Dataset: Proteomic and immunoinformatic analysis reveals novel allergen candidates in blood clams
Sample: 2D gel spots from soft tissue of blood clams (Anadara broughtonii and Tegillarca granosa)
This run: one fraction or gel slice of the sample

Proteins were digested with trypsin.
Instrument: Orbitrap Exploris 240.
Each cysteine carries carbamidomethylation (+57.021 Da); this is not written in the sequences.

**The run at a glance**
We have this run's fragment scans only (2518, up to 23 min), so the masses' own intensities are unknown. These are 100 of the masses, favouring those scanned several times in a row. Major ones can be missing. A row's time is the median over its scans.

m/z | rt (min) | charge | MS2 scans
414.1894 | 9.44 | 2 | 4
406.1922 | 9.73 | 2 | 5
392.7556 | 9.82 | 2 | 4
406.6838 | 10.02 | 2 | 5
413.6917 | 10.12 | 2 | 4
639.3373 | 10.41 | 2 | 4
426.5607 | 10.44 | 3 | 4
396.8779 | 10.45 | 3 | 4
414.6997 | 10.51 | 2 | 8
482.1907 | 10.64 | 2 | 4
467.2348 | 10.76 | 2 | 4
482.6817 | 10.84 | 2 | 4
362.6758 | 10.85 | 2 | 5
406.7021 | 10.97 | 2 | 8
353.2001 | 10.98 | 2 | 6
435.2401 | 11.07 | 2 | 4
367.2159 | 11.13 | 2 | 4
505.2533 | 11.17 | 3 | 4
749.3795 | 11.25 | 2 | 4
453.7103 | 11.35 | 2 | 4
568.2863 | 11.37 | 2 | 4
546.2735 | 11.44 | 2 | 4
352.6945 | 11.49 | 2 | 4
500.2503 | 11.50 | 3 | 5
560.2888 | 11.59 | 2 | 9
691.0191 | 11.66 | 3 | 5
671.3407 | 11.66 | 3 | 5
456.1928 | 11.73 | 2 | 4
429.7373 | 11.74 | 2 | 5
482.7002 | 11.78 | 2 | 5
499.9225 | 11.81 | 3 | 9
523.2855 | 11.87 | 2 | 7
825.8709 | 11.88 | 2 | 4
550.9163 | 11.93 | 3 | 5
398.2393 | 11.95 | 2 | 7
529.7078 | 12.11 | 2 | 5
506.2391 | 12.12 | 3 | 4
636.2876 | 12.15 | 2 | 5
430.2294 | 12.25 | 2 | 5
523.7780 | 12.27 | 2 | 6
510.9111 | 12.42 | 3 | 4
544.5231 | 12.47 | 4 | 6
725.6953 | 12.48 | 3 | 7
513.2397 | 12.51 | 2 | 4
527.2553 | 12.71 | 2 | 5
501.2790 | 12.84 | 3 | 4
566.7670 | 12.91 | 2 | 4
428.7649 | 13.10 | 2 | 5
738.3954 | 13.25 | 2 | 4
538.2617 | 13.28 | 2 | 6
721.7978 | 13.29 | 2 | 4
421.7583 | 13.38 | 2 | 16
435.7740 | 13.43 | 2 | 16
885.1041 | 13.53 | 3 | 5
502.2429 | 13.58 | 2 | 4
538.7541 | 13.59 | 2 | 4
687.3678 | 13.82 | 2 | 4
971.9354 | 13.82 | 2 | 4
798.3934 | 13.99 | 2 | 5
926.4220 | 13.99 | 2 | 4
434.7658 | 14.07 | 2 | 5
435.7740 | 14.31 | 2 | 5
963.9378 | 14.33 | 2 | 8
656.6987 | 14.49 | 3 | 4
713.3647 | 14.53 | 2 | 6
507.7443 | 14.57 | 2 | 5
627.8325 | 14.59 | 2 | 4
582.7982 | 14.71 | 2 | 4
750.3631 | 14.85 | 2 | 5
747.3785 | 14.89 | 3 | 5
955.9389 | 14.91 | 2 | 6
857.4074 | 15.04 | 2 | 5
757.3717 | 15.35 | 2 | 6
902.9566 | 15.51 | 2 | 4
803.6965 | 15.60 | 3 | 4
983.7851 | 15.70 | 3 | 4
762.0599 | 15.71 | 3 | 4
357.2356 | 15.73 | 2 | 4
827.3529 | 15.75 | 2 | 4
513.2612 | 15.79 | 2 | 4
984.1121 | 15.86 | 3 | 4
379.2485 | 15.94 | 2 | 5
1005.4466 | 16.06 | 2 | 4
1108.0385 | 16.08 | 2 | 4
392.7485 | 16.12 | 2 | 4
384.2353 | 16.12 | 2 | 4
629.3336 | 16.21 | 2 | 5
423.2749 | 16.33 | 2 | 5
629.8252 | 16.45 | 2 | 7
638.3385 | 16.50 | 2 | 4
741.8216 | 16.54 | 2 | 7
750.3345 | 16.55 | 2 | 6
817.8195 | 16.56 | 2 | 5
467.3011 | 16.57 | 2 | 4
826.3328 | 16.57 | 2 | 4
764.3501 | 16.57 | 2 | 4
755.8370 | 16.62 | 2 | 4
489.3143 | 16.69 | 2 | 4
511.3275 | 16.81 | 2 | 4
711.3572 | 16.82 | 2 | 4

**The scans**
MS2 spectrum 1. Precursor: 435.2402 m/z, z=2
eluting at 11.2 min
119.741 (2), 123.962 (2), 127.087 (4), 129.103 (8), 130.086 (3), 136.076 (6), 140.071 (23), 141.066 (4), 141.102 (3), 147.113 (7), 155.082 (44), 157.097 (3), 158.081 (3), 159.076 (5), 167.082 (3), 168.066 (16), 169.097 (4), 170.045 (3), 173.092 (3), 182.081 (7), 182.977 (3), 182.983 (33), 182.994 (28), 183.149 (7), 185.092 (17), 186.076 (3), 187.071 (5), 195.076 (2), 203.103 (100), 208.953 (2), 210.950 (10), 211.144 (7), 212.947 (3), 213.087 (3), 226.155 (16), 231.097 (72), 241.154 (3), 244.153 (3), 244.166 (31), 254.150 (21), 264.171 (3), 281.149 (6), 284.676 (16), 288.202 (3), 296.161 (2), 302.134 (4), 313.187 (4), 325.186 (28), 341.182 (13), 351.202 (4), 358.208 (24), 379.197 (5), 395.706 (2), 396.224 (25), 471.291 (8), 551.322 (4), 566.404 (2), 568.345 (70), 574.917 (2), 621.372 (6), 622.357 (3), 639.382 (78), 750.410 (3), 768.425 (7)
Assigned peaks:
ion	m/z
y1	147.11
y2	244.17
y3	358.21
y4	471.29
y5	568.35
y5²⁺	284.68
y6	639.38
y7	768.43
b2	231.10
b3	302.13
y1-H2O	129.10
y1-NH3	130.09
y2-H2O	226.16
y3-NH3	341.18
y5-NH3	551.32
y6-NH3	622.36
y7-H2O	750.41
b2-H2O	213.09
a2	203.10
internal-AP-CO	141.10
internal-AP	169.10
internal-PL-CO	183.15
internal-PL	211.14
internal-PLN	325.19
internal-APLN	396.22
Best candidate: TEAPLNPK
Match probability: 99%

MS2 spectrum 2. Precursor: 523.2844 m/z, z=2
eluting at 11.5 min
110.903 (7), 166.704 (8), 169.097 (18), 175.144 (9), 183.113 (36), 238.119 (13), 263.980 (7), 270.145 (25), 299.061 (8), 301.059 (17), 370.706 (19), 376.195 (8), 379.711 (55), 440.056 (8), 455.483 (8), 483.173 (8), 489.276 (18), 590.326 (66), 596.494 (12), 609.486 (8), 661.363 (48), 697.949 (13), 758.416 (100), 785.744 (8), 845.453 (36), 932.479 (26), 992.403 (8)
Assigned peaks:
ion	m/z
y3	376.20
y4	489.28
y5	590.33
y6	661.36
y7	758.42
y7²⁺	379.71
y8	845.45
y9	932.48
y7-H2O²⁺	370.71
b2-H2O	183.11
b3-H2O	270.15
internal-PA	169.10
Best candidate: LSSPATLNSR
Match probability: 99%

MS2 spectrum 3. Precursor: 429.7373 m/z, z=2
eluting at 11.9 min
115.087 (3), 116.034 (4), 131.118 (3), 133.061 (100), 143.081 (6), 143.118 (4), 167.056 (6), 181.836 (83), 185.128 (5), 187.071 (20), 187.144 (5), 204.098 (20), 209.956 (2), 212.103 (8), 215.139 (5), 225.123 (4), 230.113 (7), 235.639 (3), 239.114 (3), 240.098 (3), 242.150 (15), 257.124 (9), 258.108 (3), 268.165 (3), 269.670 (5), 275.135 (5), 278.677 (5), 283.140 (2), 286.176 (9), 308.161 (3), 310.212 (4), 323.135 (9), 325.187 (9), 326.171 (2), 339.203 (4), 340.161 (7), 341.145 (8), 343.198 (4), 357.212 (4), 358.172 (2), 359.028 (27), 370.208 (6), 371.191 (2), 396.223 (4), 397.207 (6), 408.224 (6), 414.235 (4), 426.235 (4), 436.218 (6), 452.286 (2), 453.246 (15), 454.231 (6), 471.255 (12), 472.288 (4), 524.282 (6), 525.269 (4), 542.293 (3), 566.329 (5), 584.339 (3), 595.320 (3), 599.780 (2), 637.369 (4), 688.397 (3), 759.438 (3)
Assigned peaks:
ion	m/z
y1	133.06
y2	204.10
y3	275.14
b2	242.15
b3	370.21
b4	471.26
b5	584.34
y1-NH3	116.03
y2-NH3	187.07
y3-H2O	257.12
y3-NH3	258.11
y4-NH3	371.19
b2-NH3	225.12
b4-H2O	453.25
b4-NH3	454.23
b5-H2O	566.33
b6-H2O	637.37
internal-AA-CO	115.09
internal-AA	143.08
internal-IA	185.13
internal-TI-CO	187.14
internal-QT-H2O	212.10
internal-TI	215.14
internal-QT	230.11
internal-TIA-H2O	268.17
internal-TIA	286.18
internal-QTI-H2O	325.19
internal-QQT-H2O	340.16
internal-QTI	343.20
internal-TIAA	357.21
internal-QQT	358.17
internal-QTIA	414.24
Best candidate: IQQTIAAN
Match probability: 99%

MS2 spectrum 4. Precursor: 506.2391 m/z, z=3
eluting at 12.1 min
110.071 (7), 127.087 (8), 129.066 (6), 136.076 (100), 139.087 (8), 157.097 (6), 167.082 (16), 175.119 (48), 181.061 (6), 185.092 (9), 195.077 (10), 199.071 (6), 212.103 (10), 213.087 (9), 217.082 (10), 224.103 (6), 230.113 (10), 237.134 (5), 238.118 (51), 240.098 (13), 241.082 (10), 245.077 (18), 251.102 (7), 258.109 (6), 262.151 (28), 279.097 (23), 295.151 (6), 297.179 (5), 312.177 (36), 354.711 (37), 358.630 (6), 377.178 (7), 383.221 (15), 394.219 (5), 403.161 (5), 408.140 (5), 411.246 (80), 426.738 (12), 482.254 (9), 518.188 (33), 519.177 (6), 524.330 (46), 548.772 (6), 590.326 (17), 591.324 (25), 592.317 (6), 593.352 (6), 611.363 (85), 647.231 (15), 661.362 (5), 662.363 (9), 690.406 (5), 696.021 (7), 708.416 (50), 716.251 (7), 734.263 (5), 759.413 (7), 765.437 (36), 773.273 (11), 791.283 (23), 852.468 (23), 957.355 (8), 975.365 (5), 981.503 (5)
Assigned peaks:
ion	m/z
y1	175.12
y2	312.18
y3	411.25
y4	524.33
y5	611.36
y6	708.42
y6²⁺	354.71
y7	765.44
y7²⁺	383.22
y8	852.47
y8²⁺	426.74
y9	981.50
y10²⁺	548.77
b2	258.11
y2-NH3	295.15
y3-NH3	394.22
y5-H2O	593.35
y5-H2O²⁺	297.18
y6-H2O	690.41
y9-H2O²⁺	482.25
b2-H2O	240.10
b2-NH3	241.08
b3-H2O	403.16
b4-H2O	518.19
b4-NH3	519.18
b5-H2O	647.23
b6-H2O	734.26
b7-H2O	791.28
b9-H2O	975.37
a2	230.11
internal-PS-CO	157.10
internal-PS-H2O	167.08
internal-PS	185.09
internal-ES-H2O	199.07
internal-ES	217.08
internal-VH	237.13
internal-DE	245.08
internal-YD-CO	251.10
internal-YD	279.10
internal-EYD	408.14
immonium H	110.07
immonium Y	136.08
Best candidate: QEYDESGPSIVHR
Match probability: 99%

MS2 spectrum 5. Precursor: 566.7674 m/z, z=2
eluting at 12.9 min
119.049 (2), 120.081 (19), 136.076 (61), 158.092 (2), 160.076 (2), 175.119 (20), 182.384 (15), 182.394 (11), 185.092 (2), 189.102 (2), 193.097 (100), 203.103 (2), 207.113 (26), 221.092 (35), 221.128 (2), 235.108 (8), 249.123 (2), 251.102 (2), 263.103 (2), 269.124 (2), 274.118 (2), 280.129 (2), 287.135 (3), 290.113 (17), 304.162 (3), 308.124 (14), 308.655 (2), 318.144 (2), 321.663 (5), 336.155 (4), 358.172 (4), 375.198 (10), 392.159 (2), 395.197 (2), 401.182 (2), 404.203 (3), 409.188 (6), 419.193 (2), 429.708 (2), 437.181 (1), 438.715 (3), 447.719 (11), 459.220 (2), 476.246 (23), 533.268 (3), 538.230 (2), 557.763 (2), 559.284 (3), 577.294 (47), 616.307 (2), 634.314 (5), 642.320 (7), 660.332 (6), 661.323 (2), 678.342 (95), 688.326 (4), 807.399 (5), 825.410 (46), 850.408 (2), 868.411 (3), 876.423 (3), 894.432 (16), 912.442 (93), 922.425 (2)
Assigned peaks:
ion	m/z
y1	175.12
y2	304.16
y3	375.20
y4	476.25
y5	577.29
y6	678.34
y7	825.41
y8	912.44
b2	221.09
b3	308.12
y1-NH3	158.09
y2-NH3	287.14
y3-NH3	358.17
y4-NH3	459.22
y5-H2O	559.28
y6-H2O	660.33
y7-H2O	807.40
y7-H2O²⁺	404.20
y8-H2O	894.43
y8-H2O²⁺	447.72
b3-H2O	290.11
b4-H2O	437.18
b5-H2O	538.23
a2	193.10
a3	280.13
prec-H2O²⁺	557.76
internal-TT-H2O	185.09
internal-TT	203.10
internal-SF-CO	207.11
internal-FT-CO	221.13
internal-SF	235.11
internal-FT	249.12
internal-YS	251.10
internal-SFT-H2O	318.14
internal-SFT	336.16
immonium F	120.08
immonium Y	136.08
Best candidate: GYSFTTTAER
Match probability: 99%

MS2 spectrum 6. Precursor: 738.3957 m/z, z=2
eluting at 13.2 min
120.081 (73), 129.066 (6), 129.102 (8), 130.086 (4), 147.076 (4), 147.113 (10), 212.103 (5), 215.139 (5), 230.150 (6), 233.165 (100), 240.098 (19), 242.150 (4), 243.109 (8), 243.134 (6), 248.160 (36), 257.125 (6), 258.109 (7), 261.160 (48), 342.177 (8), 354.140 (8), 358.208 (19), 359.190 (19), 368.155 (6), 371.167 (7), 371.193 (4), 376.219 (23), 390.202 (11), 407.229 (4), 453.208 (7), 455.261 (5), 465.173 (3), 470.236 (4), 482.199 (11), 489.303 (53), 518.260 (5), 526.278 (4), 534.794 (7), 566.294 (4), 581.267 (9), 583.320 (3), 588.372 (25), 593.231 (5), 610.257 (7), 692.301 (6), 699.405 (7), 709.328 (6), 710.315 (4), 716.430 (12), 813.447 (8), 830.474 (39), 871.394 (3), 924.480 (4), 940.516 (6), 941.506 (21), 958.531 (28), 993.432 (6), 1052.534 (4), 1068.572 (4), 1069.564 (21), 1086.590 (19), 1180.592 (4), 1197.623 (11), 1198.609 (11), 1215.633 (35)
Assigned peaks:
ion	m/z
y1	147.11
y2	248.16
y3	376.22
y4	489.30
y5	588.37
y6	716.43
y7	830.47
y8	958.53
y9	1086.59
y10	1215.63
b2	261.16
b3	390.20
b4	518.26
y1-H2O	129.10
y1-NH3	130.09
y2-H2O	230.15
y3-H2O	358.21
y3-NH3	359.19
y6-NH3	699.41
y7-NH3	813.45
y7-NH3²⁺	407.23
y8-H2O	940.52
y8-NH3	941.51
y9-H2O	1068.57
y9-NH3	1069.56
y9-H2O²⁺	534.79
y10-H2O	1197.62
y10-NH3	1198.61
b7-NH3	871.39
a2	233.17
internal-LE-CO	215.14
internal-EQ-H2O	240.10
internal-LQ	242.15
internal-QN	243.11
internal-LE	243.13
internal-QQ	257.13
internal-EQ	258.11
internal-NQV	342.18
internal-QQN	371.17
internal-LEQ	371.19
internal-NQVL	455.26
internal-QNQV	470.24
immonium F	120.08
Best candidate: FLEQQNQVLQTK
Match probability: 99%

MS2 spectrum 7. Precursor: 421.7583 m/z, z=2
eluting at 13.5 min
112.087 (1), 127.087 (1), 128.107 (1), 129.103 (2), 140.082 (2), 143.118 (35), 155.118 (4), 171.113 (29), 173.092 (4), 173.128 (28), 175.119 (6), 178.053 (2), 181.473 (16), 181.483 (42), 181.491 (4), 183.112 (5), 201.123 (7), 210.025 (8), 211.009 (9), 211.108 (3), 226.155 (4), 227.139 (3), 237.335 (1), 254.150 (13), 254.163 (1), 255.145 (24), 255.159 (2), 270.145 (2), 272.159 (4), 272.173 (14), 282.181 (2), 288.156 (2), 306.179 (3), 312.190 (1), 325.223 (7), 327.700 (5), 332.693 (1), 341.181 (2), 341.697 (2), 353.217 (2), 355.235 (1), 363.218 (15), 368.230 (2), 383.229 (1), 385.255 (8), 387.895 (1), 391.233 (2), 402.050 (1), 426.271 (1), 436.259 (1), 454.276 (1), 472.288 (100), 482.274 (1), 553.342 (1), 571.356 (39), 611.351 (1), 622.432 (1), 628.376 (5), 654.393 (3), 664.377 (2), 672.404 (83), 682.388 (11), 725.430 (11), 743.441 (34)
Assigned peaks:
ion	m/z
y1	175.12
y2	272.17
y3	385.26
y4	472.29
y6	672.40
y7	743.44
b2	171.11
b3	272.16
y2-H2O	254.16
y2-NH3	255.15
y3-NH3	368.23
y4-H2O	454.28
y6-H2O	654.39
y6-H2O²⁺	327.70
y7-H2O	725.43
y7-H2O²⁺	363.22
b3-H2O	254.15
b4-H2O	353.22
a2	143.12
internal-AT	173.09
internal-TV-CO	173.13
internal-TV-H2O	183.11
internal-TV	201.12
internal-TVS-H2O	270.15
internal-TVS	288.16
immonium R-NH3	112.09
Best candidate: VATVSLPR
Match probability: 99%

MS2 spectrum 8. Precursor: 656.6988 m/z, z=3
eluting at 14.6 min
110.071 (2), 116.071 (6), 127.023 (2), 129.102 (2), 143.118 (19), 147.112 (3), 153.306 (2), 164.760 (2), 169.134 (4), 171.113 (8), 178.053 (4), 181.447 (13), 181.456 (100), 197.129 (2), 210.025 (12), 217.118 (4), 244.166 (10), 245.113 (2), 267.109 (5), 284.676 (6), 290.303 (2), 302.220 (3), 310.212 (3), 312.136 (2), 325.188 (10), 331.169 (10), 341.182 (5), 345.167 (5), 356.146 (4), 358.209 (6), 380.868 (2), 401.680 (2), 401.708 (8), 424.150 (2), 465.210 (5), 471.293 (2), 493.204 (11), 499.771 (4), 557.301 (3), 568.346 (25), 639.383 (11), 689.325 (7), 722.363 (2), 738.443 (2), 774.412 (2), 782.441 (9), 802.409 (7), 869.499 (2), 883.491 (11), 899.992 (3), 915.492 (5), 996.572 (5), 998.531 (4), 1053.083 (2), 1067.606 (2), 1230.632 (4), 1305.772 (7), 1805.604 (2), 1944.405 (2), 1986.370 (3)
Compared with scan 1, this peptide measures about 1098.61 Da heavier. The peaks in common include scan 1's y1, y2, y3, y4, y5, y5²⁺ and y6.
Assigned peaks:
ion	m/z
y1	147.11
y2	244.17
y3	358.21
y4	471.29
y5	568.35
y5²⁺	284.68
y6	639.38
y7	782.44
y8	883.49
y9	996.57
y12	1305.77
b2	171.11
y1-H2O	129.10
y3-NH3	341.18
a2	143.12
internal-PVL	310.21
internal-PLN	325.19
internal-PEE	356.15
internal-PEEH	493.20
internal-PEEHPV	689.33
immonium H	110.07
Best candidate: VAPEEHPVLLTE[+14.0157]APLNPK
Match probability: 90%

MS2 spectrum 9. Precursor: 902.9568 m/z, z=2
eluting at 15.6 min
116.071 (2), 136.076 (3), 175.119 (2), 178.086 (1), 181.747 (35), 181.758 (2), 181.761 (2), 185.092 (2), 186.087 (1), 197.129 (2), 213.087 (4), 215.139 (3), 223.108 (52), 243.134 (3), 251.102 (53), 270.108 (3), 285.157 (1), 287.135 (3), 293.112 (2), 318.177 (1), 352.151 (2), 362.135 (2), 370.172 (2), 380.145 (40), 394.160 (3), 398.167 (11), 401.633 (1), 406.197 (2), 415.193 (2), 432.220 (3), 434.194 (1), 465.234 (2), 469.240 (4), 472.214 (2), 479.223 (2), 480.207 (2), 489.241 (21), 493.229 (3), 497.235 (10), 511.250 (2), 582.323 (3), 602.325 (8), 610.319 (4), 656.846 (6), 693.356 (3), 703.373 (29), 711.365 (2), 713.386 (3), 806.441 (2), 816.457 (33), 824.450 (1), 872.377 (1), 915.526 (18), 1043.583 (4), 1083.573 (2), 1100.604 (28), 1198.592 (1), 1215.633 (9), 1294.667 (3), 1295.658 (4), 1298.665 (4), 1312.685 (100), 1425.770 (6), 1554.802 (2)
Assigned peaks:
ion	m/z
y1	175.12
y8	915.53
y9	1043.58
y10	1100.60
y11	1215.63
y12	1312.69
y12²⁺	656.85
y13	1425.77
y13²⁺	713.39
y14	1554.80
b2	251.10
b3	380.15
b4	493.23
y2-NH3	287.14
y10-NH3	1083.57
y12-H2O	1294.67
y12-NH3	1295.66
b3-H2O	362.14
b8-H2O	872.38
a2	223.11
a3	352.15
a4	465.23
internal-PD-CO	185.09
internal-GQ	186.09
internal-IT-H2O	197.13
internal-PD	213.09
internal-IT	215.14
internal-EL	243.13
internal-PDG	270.11
internal-IGN	285.16
internal-YE	293.11
internal-PDGQ	398.17
internal-YEL	406.20
internal-PDGQI	511.25
immonium Y	136.08
Best candidate: SYELPDGQIITIGNER
Match probability: 99%

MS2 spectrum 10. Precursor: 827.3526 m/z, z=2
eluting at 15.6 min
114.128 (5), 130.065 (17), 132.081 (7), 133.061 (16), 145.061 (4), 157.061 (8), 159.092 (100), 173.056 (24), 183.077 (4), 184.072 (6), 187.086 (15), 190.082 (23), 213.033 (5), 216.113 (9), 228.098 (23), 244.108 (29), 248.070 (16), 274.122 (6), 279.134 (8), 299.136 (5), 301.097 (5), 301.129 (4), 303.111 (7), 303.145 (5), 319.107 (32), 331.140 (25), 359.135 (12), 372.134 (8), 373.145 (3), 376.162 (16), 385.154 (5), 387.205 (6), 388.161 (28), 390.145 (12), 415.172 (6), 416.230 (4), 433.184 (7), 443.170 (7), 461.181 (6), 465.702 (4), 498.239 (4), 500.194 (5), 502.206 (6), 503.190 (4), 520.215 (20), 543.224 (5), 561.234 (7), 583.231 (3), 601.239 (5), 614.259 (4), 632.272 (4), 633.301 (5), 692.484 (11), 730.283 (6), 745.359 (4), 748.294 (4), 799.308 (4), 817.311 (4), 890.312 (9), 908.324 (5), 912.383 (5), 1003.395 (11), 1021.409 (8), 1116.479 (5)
Assigned peaks:
ion	m/z
y1	133.06
y2	190.08
y3	376.16
y4	433.18
y5	520.22
y6	633.30
b2	248.07
b3	319.11
b4	390.15
b5	461.18
b8	748.29
b9	908.32
b10	1021.41
y2-NH3	173.06
y3-NH3	359.14
y4-H2O	415.17
y5-H2O	502.21
y5-NH3	503.19
b3-H2O	301.10
b4-H2O	372.13
b5-H2O	443.17
b6-H2O	500.19
b7-H2O	601.24
b8-H2O	730.28
b9-H2O	890.31
b10-H2O	1003.40
b11-H2O	1116.48
internal-SG	145.06
internal-GW-CO	216.11
internal-GW	244.11
internal-CL	274.12
internal-GWG	301.13
internal-CAA	303.11
internal-SGW	331.14
internal-CLI	387.21
internal-SGWG	388.16
immonium W	159.09
Best candidate: SCAAAGTECLISGWGN
Match probability: 99%

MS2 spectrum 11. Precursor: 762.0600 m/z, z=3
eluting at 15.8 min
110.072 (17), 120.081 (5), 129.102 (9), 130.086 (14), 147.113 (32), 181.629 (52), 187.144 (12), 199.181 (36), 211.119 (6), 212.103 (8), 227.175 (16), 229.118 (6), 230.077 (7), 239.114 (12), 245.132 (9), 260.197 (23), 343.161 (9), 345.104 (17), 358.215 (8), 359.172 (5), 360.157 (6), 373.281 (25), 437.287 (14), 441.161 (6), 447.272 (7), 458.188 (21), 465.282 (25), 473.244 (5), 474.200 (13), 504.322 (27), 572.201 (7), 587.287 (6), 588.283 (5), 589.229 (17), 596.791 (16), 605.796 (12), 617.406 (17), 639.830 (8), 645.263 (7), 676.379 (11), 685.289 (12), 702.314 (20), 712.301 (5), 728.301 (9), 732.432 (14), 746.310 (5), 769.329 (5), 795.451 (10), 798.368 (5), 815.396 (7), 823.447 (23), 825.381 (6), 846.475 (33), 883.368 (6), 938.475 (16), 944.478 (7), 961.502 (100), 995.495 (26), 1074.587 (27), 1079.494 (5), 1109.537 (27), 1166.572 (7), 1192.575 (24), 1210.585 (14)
Assigned peaks:
ion	m/z
y1	147.11
y2	260.20
y3	373.28
y3²⁺	187.14
y4	504.32
y5	617.41
y6	732.43
y7	846.48
y8	961.50
y9	1074.59
b2	227.18
b4	465.28
b6	676.38
b7	823.45
b8	938.48
b9	995.50
b10	1109.54
b11	1210.59
b11²⁺	605.80
y1-H2O	129.10
y1-NH3	130.09
y8-NH3	944.48
b4-H2O	447.27
b11-H2O	1192.58
b11-H2O²⁺	596.79
b15-H2O²⁺	825.38
a2	199.18
a4	437.29
a7	795.45
internal-TH-CO	211.12
internal-PN	212.10
internal-LD	229.12
internal-DN	230.08
internal-TH	239.11
internal-IM	245.13
internal-LDN	343.16
internal-DND	345.10
internal-IML	358.22
internal-PNF	359.17
internal-DIM	360.16
internal-LDND	458.19
internal-DIML	473.24
internal-PNFN[+0.9840]	474.20
internal-PNFN[+0.9840]GN	645.26
immonium H	110.07
immonium F	120.08
Best candidate: IITHPNFN[+0.9840]GNTLDNDIMLIK
Match probability: 99%

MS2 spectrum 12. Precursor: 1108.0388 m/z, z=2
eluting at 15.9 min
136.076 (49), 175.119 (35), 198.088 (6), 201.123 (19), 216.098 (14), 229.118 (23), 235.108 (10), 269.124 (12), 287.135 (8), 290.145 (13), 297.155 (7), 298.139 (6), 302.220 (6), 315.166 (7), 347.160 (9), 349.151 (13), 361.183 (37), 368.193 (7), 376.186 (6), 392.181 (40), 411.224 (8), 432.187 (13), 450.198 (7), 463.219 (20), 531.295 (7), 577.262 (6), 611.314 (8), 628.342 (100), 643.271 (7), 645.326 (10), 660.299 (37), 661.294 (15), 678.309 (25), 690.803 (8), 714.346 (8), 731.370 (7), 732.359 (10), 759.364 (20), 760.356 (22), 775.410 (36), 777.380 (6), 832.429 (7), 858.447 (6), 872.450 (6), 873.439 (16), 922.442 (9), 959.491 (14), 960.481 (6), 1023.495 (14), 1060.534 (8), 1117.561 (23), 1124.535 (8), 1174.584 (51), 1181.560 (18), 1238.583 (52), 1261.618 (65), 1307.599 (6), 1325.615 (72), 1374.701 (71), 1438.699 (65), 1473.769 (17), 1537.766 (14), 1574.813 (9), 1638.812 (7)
Assigned peaks:
ion	m/z
y1	175.12
y2	290.15
y3	361.18
y6	628.34
y7	775.41
y8	922.44
y9	1023.50
y10	1124.54
y11	1181.56
y12	1238.58
y13	1325.62
y14	1438.70
y15	1537.77
y16	1638.81
b2	229.12
b3	392.18
b4	463.22
b5	577.26
b6	678.31
b7	777.38
y6-NH3	611.31
y8-CH4SO	858.45
y11-CH4SO	1117.56
y13-CH4SO	1261.62
y13-H2O	1307.60
y14-CH4SO	1374.70
y15-CH4SO	1473.77
y16-CH4SO	1574.81
b6-H2O	660.30
b7-H2O	759.36
b7-NH3	760.36
b8-H2O	872.45
b8-NH3	873.44
b9-H2O	959.49
b12-H2O	1174.58
a2	201.12
internal-NT-H2O	198.09
internal-NT	216.10
internal-YA	235.11
internal-ANT-H2O	269.12
internal-ANT	287.14
internal-NTV-H2O	297.16
internal-NTV	315.17
internal-YAN	349.15
internal-YANT	450.20
immonium Y	136.08
Best candidate: DLYANTVLSGGTTM[+15.9949]FPGIADR
Match probability: 98%

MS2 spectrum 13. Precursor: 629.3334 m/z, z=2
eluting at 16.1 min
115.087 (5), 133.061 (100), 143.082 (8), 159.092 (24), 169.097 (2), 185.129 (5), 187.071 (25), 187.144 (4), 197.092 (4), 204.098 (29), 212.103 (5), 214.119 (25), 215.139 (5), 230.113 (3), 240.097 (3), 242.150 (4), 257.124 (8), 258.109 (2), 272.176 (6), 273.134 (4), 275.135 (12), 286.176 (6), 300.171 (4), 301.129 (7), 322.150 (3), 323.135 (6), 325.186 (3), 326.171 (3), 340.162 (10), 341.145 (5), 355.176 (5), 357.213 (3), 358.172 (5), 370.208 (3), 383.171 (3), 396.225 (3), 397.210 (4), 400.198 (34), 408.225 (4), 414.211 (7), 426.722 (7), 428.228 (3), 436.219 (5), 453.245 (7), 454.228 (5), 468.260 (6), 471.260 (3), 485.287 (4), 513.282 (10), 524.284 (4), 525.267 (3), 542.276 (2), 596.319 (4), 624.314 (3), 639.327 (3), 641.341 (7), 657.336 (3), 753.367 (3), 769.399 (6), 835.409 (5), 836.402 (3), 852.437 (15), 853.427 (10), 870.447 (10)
Relative to scan 3, this peptide measures about 399.19 Da heavier. Shared peaks include that scan's y1, y2 and y3. Moved by the same mass: scan 3's b2 to 641.34 (b5 here), b3 to 769.40 (b6 here), b4 to 870.45 (b7 here).
Assigned peaks:
ion	m/z
y1	133.06
y2	204.10
y3	275.14
b2	214.12
b3	400.20
b4	513.28
b5	641.34
b6	769.40
b7	870.45
y2-NH3	187.07
y3-H2O	257.12
y3-NH3	258.11
y4-H2O	370.21
y5-H2O	471.26
b2-NH3	197.09
b3-NH3	383.17
b5-NH3	624.31
b7-H2O	852.44
b7-NH3	853.43
a4	485.29
internal-AA-CO	115.09
internal-AA	143.08
internal-IA	185.13
internal-TI-CO	187.14
internal-QT-H2O	212.10
internal-TI	215.14
internal-QT	230.11
internal-IQ	242.15
internal-WI-CO	272.18
internal-NW-CO	273.13
internal-TIA	286.18
internal-WI	300.17
internal-NW	301.13
internal-QQT-H2O	340.16
internal-TIAA	357.21
internal-QQT	358.17
internal-NWI	414.21
internal-WIQ	428.23
internal-NWIQ	542.28
immonium W	159.09
Best candidate: VNWIQQTIAAN
Match probability: 99%

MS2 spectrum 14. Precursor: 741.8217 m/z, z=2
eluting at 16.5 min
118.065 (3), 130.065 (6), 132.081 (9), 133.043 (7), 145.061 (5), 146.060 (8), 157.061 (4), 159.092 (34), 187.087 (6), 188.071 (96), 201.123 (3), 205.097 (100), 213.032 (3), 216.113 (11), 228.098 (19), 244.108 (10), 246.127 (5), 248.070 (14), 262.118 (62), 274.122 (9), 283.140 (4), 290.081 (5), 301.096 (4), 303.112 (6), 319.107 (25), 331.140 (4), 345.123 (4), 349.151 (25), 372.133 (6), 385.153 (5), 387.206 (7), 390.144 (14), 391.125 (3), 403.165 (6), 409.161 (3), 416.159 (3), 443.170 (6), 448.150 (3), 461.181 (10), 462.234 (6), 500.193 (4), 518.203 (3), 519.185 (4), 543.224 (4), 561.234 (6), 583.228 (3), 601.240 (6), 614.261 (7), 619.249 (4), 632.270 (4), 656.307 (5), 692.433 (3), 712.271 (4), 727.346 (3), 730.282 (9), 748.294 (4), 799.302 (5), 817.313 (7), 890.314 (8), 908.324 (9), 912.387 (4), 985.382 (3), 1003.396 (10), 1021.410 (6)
Compared with scan 10, this peptide measures about 171.06 Da lighter. The peaks in common include that scan's b2, b3, b4, b5, b8, b9 and b10. Moved by the same mass: scan 10's y3 to 205.10 (y1 here), y4 to 262.12 (y2 here), y5 to 349.15 (y3 here), y6 to 462.23 (y4 here).
Assigned peaks:
ion	m/z
y1	205.10
y2	262.12
y3	349.15
y4	462.23
b2	248.07
b3	319.11
b4	390.14
b5	461.18
b6	518.20
b7	619.25
b8	748.29
b9	908.32
b10	1021.41
y1-H2O	187.09
y2-H2O	244.11
y3-H2O	331.14
b3-H2O	301.10
b4-H2O	372.13
b5-H2O	443.17
b6-H2O	500.19
b7-H2O	601.24
b8-H2O	730.28
b9-H2O	890.31
b10-H2O	1003.40
internal-SG	145.06
internal-IS	201.12
internal-CL-CO	246.13
internal-CL	274.12
internal-EC	290.08
internal-CAA	303.11
internal-ECL-H2O	385.15
internal-CLI	387.21
internal-TEC	391.13
internal-ECL	403.17
internal-GTEC	448.15
immonium C(cam)	133.04
immonium W	159.09
Best candidate: SCAAAGTECLISGW
Match probability: 99%

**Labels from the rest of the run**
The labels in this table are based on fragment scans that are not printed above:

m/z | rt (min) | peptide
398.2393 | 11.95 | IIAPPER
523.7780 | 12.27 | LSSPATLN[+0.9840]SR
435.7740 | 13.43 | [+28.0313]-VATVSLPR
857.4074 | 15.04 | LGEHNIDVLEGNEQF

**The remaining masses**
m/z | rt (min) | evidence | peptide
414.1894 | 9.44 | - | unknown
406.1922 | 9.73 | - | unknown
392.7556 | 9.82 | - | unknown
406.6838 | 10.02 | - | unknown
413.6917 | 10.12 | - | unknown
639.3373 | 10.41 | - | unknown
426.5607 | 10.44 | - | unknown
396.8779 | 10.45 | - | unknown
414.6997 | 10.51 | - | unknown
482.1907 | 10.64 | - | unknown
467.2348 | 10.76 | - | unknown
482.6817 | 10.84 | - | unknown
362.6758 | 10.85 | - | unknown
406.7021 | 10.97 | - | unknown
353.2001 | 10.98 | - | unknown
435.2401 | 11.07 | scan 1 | TEAPLNPK
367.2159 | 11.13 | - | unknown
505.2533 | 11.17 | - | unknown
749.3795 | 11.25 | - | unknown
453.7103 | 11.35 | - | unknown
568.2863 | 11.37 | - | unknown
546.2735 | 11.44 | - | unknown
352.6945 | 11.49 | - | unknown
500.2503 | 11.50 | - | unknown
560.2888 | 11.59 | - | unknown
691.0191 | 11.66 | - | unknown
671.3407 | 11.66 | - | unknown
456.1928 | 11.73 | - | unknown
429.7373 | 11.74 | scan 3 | IQQTIAAN
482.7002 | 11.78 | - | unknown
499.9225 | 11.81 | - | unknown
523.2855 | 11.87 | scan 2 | LSSPATLNSR
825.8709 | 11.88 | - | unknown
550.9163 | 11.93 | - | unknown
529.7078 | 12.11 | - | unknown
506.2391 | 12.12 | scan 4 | QEYDESGPSIVHR
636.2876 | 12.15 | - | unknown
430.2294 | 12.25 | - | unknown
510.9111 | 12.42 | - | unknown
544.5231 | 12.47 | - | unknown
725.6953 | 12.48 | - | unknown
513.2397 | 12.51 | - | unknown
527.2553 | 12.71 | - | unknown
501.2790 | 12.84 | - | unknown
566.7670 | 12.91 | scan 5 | GYSFTTTAER
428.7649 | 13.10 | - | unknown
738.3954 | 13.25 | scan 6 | FLEQQNQVLQTK
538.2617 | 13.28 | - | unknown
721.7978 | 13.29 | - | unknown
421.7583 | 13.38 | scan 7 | VATVSLPR
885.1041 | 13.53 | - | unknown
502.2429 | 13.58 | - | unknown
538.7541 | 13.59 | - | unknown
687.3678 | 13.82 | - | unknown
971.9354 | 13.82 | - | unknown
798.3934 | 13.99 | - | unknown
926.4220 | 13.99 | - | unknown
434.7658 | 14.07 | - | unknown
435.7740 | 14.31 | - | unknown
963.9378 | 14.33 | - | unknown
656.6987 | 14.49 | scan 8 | VAPEEHPVLLTE[+14.0157]APLNPK
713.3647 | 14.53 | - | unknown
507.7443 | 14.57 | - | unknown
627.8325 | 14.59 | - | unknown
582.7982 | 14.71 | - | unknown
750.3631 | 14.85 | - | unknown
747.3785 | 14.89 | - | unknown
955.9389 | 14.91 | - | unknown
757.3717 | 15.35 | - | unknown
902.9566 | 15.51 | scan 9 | SYELPDGQIITIGNER
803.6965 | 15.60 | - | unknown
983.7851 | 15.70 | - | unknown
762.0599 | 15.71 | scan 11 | IITHPNFN[+0.9840]GNTLDNDIMLIK
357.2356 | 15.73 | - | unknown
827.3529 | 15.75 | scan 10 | SCAAAGTECLISGWGN
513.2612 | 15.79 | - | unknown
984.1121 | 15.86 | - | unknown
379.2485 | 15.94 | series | likely a PEG-type polymer or detergent, one of a series with steps of C2H4O
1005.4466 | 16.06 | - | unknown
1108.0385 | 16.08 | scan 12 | DLYANTVLSGGTTM[+15.9949]FPGIADR
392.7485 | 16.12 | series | likely a PEG-type polymer or detergent, one of a series with steps of C2H4O
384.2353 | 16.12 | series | likely a PEG-type polymer or detergent, one of a series with steps of C2H4O
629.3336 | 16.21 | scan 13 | VNWIQQTIAAN
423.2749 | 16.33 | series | likely a PEG-type polymer or detergent, one of a series with steps of C2H4O
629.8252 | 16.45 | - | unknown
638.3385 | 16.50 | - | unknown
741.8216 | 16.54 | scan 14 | SCAAAGTECLISGW
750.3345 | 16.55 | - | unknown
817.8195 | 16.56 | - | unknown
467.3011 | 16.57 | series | likely a PEG-type polymer or detergent, one of a series with steps of C2H4O
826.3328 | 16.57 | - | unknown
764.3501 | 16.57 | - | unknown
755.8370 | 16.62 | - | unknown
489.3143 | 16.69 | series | likely a PEG-type polymer or detergent, one of a series with steps of C2H4O
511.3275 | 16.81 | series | likely a PEG-type polymer or detergent, one of a series with steps of C2H4O
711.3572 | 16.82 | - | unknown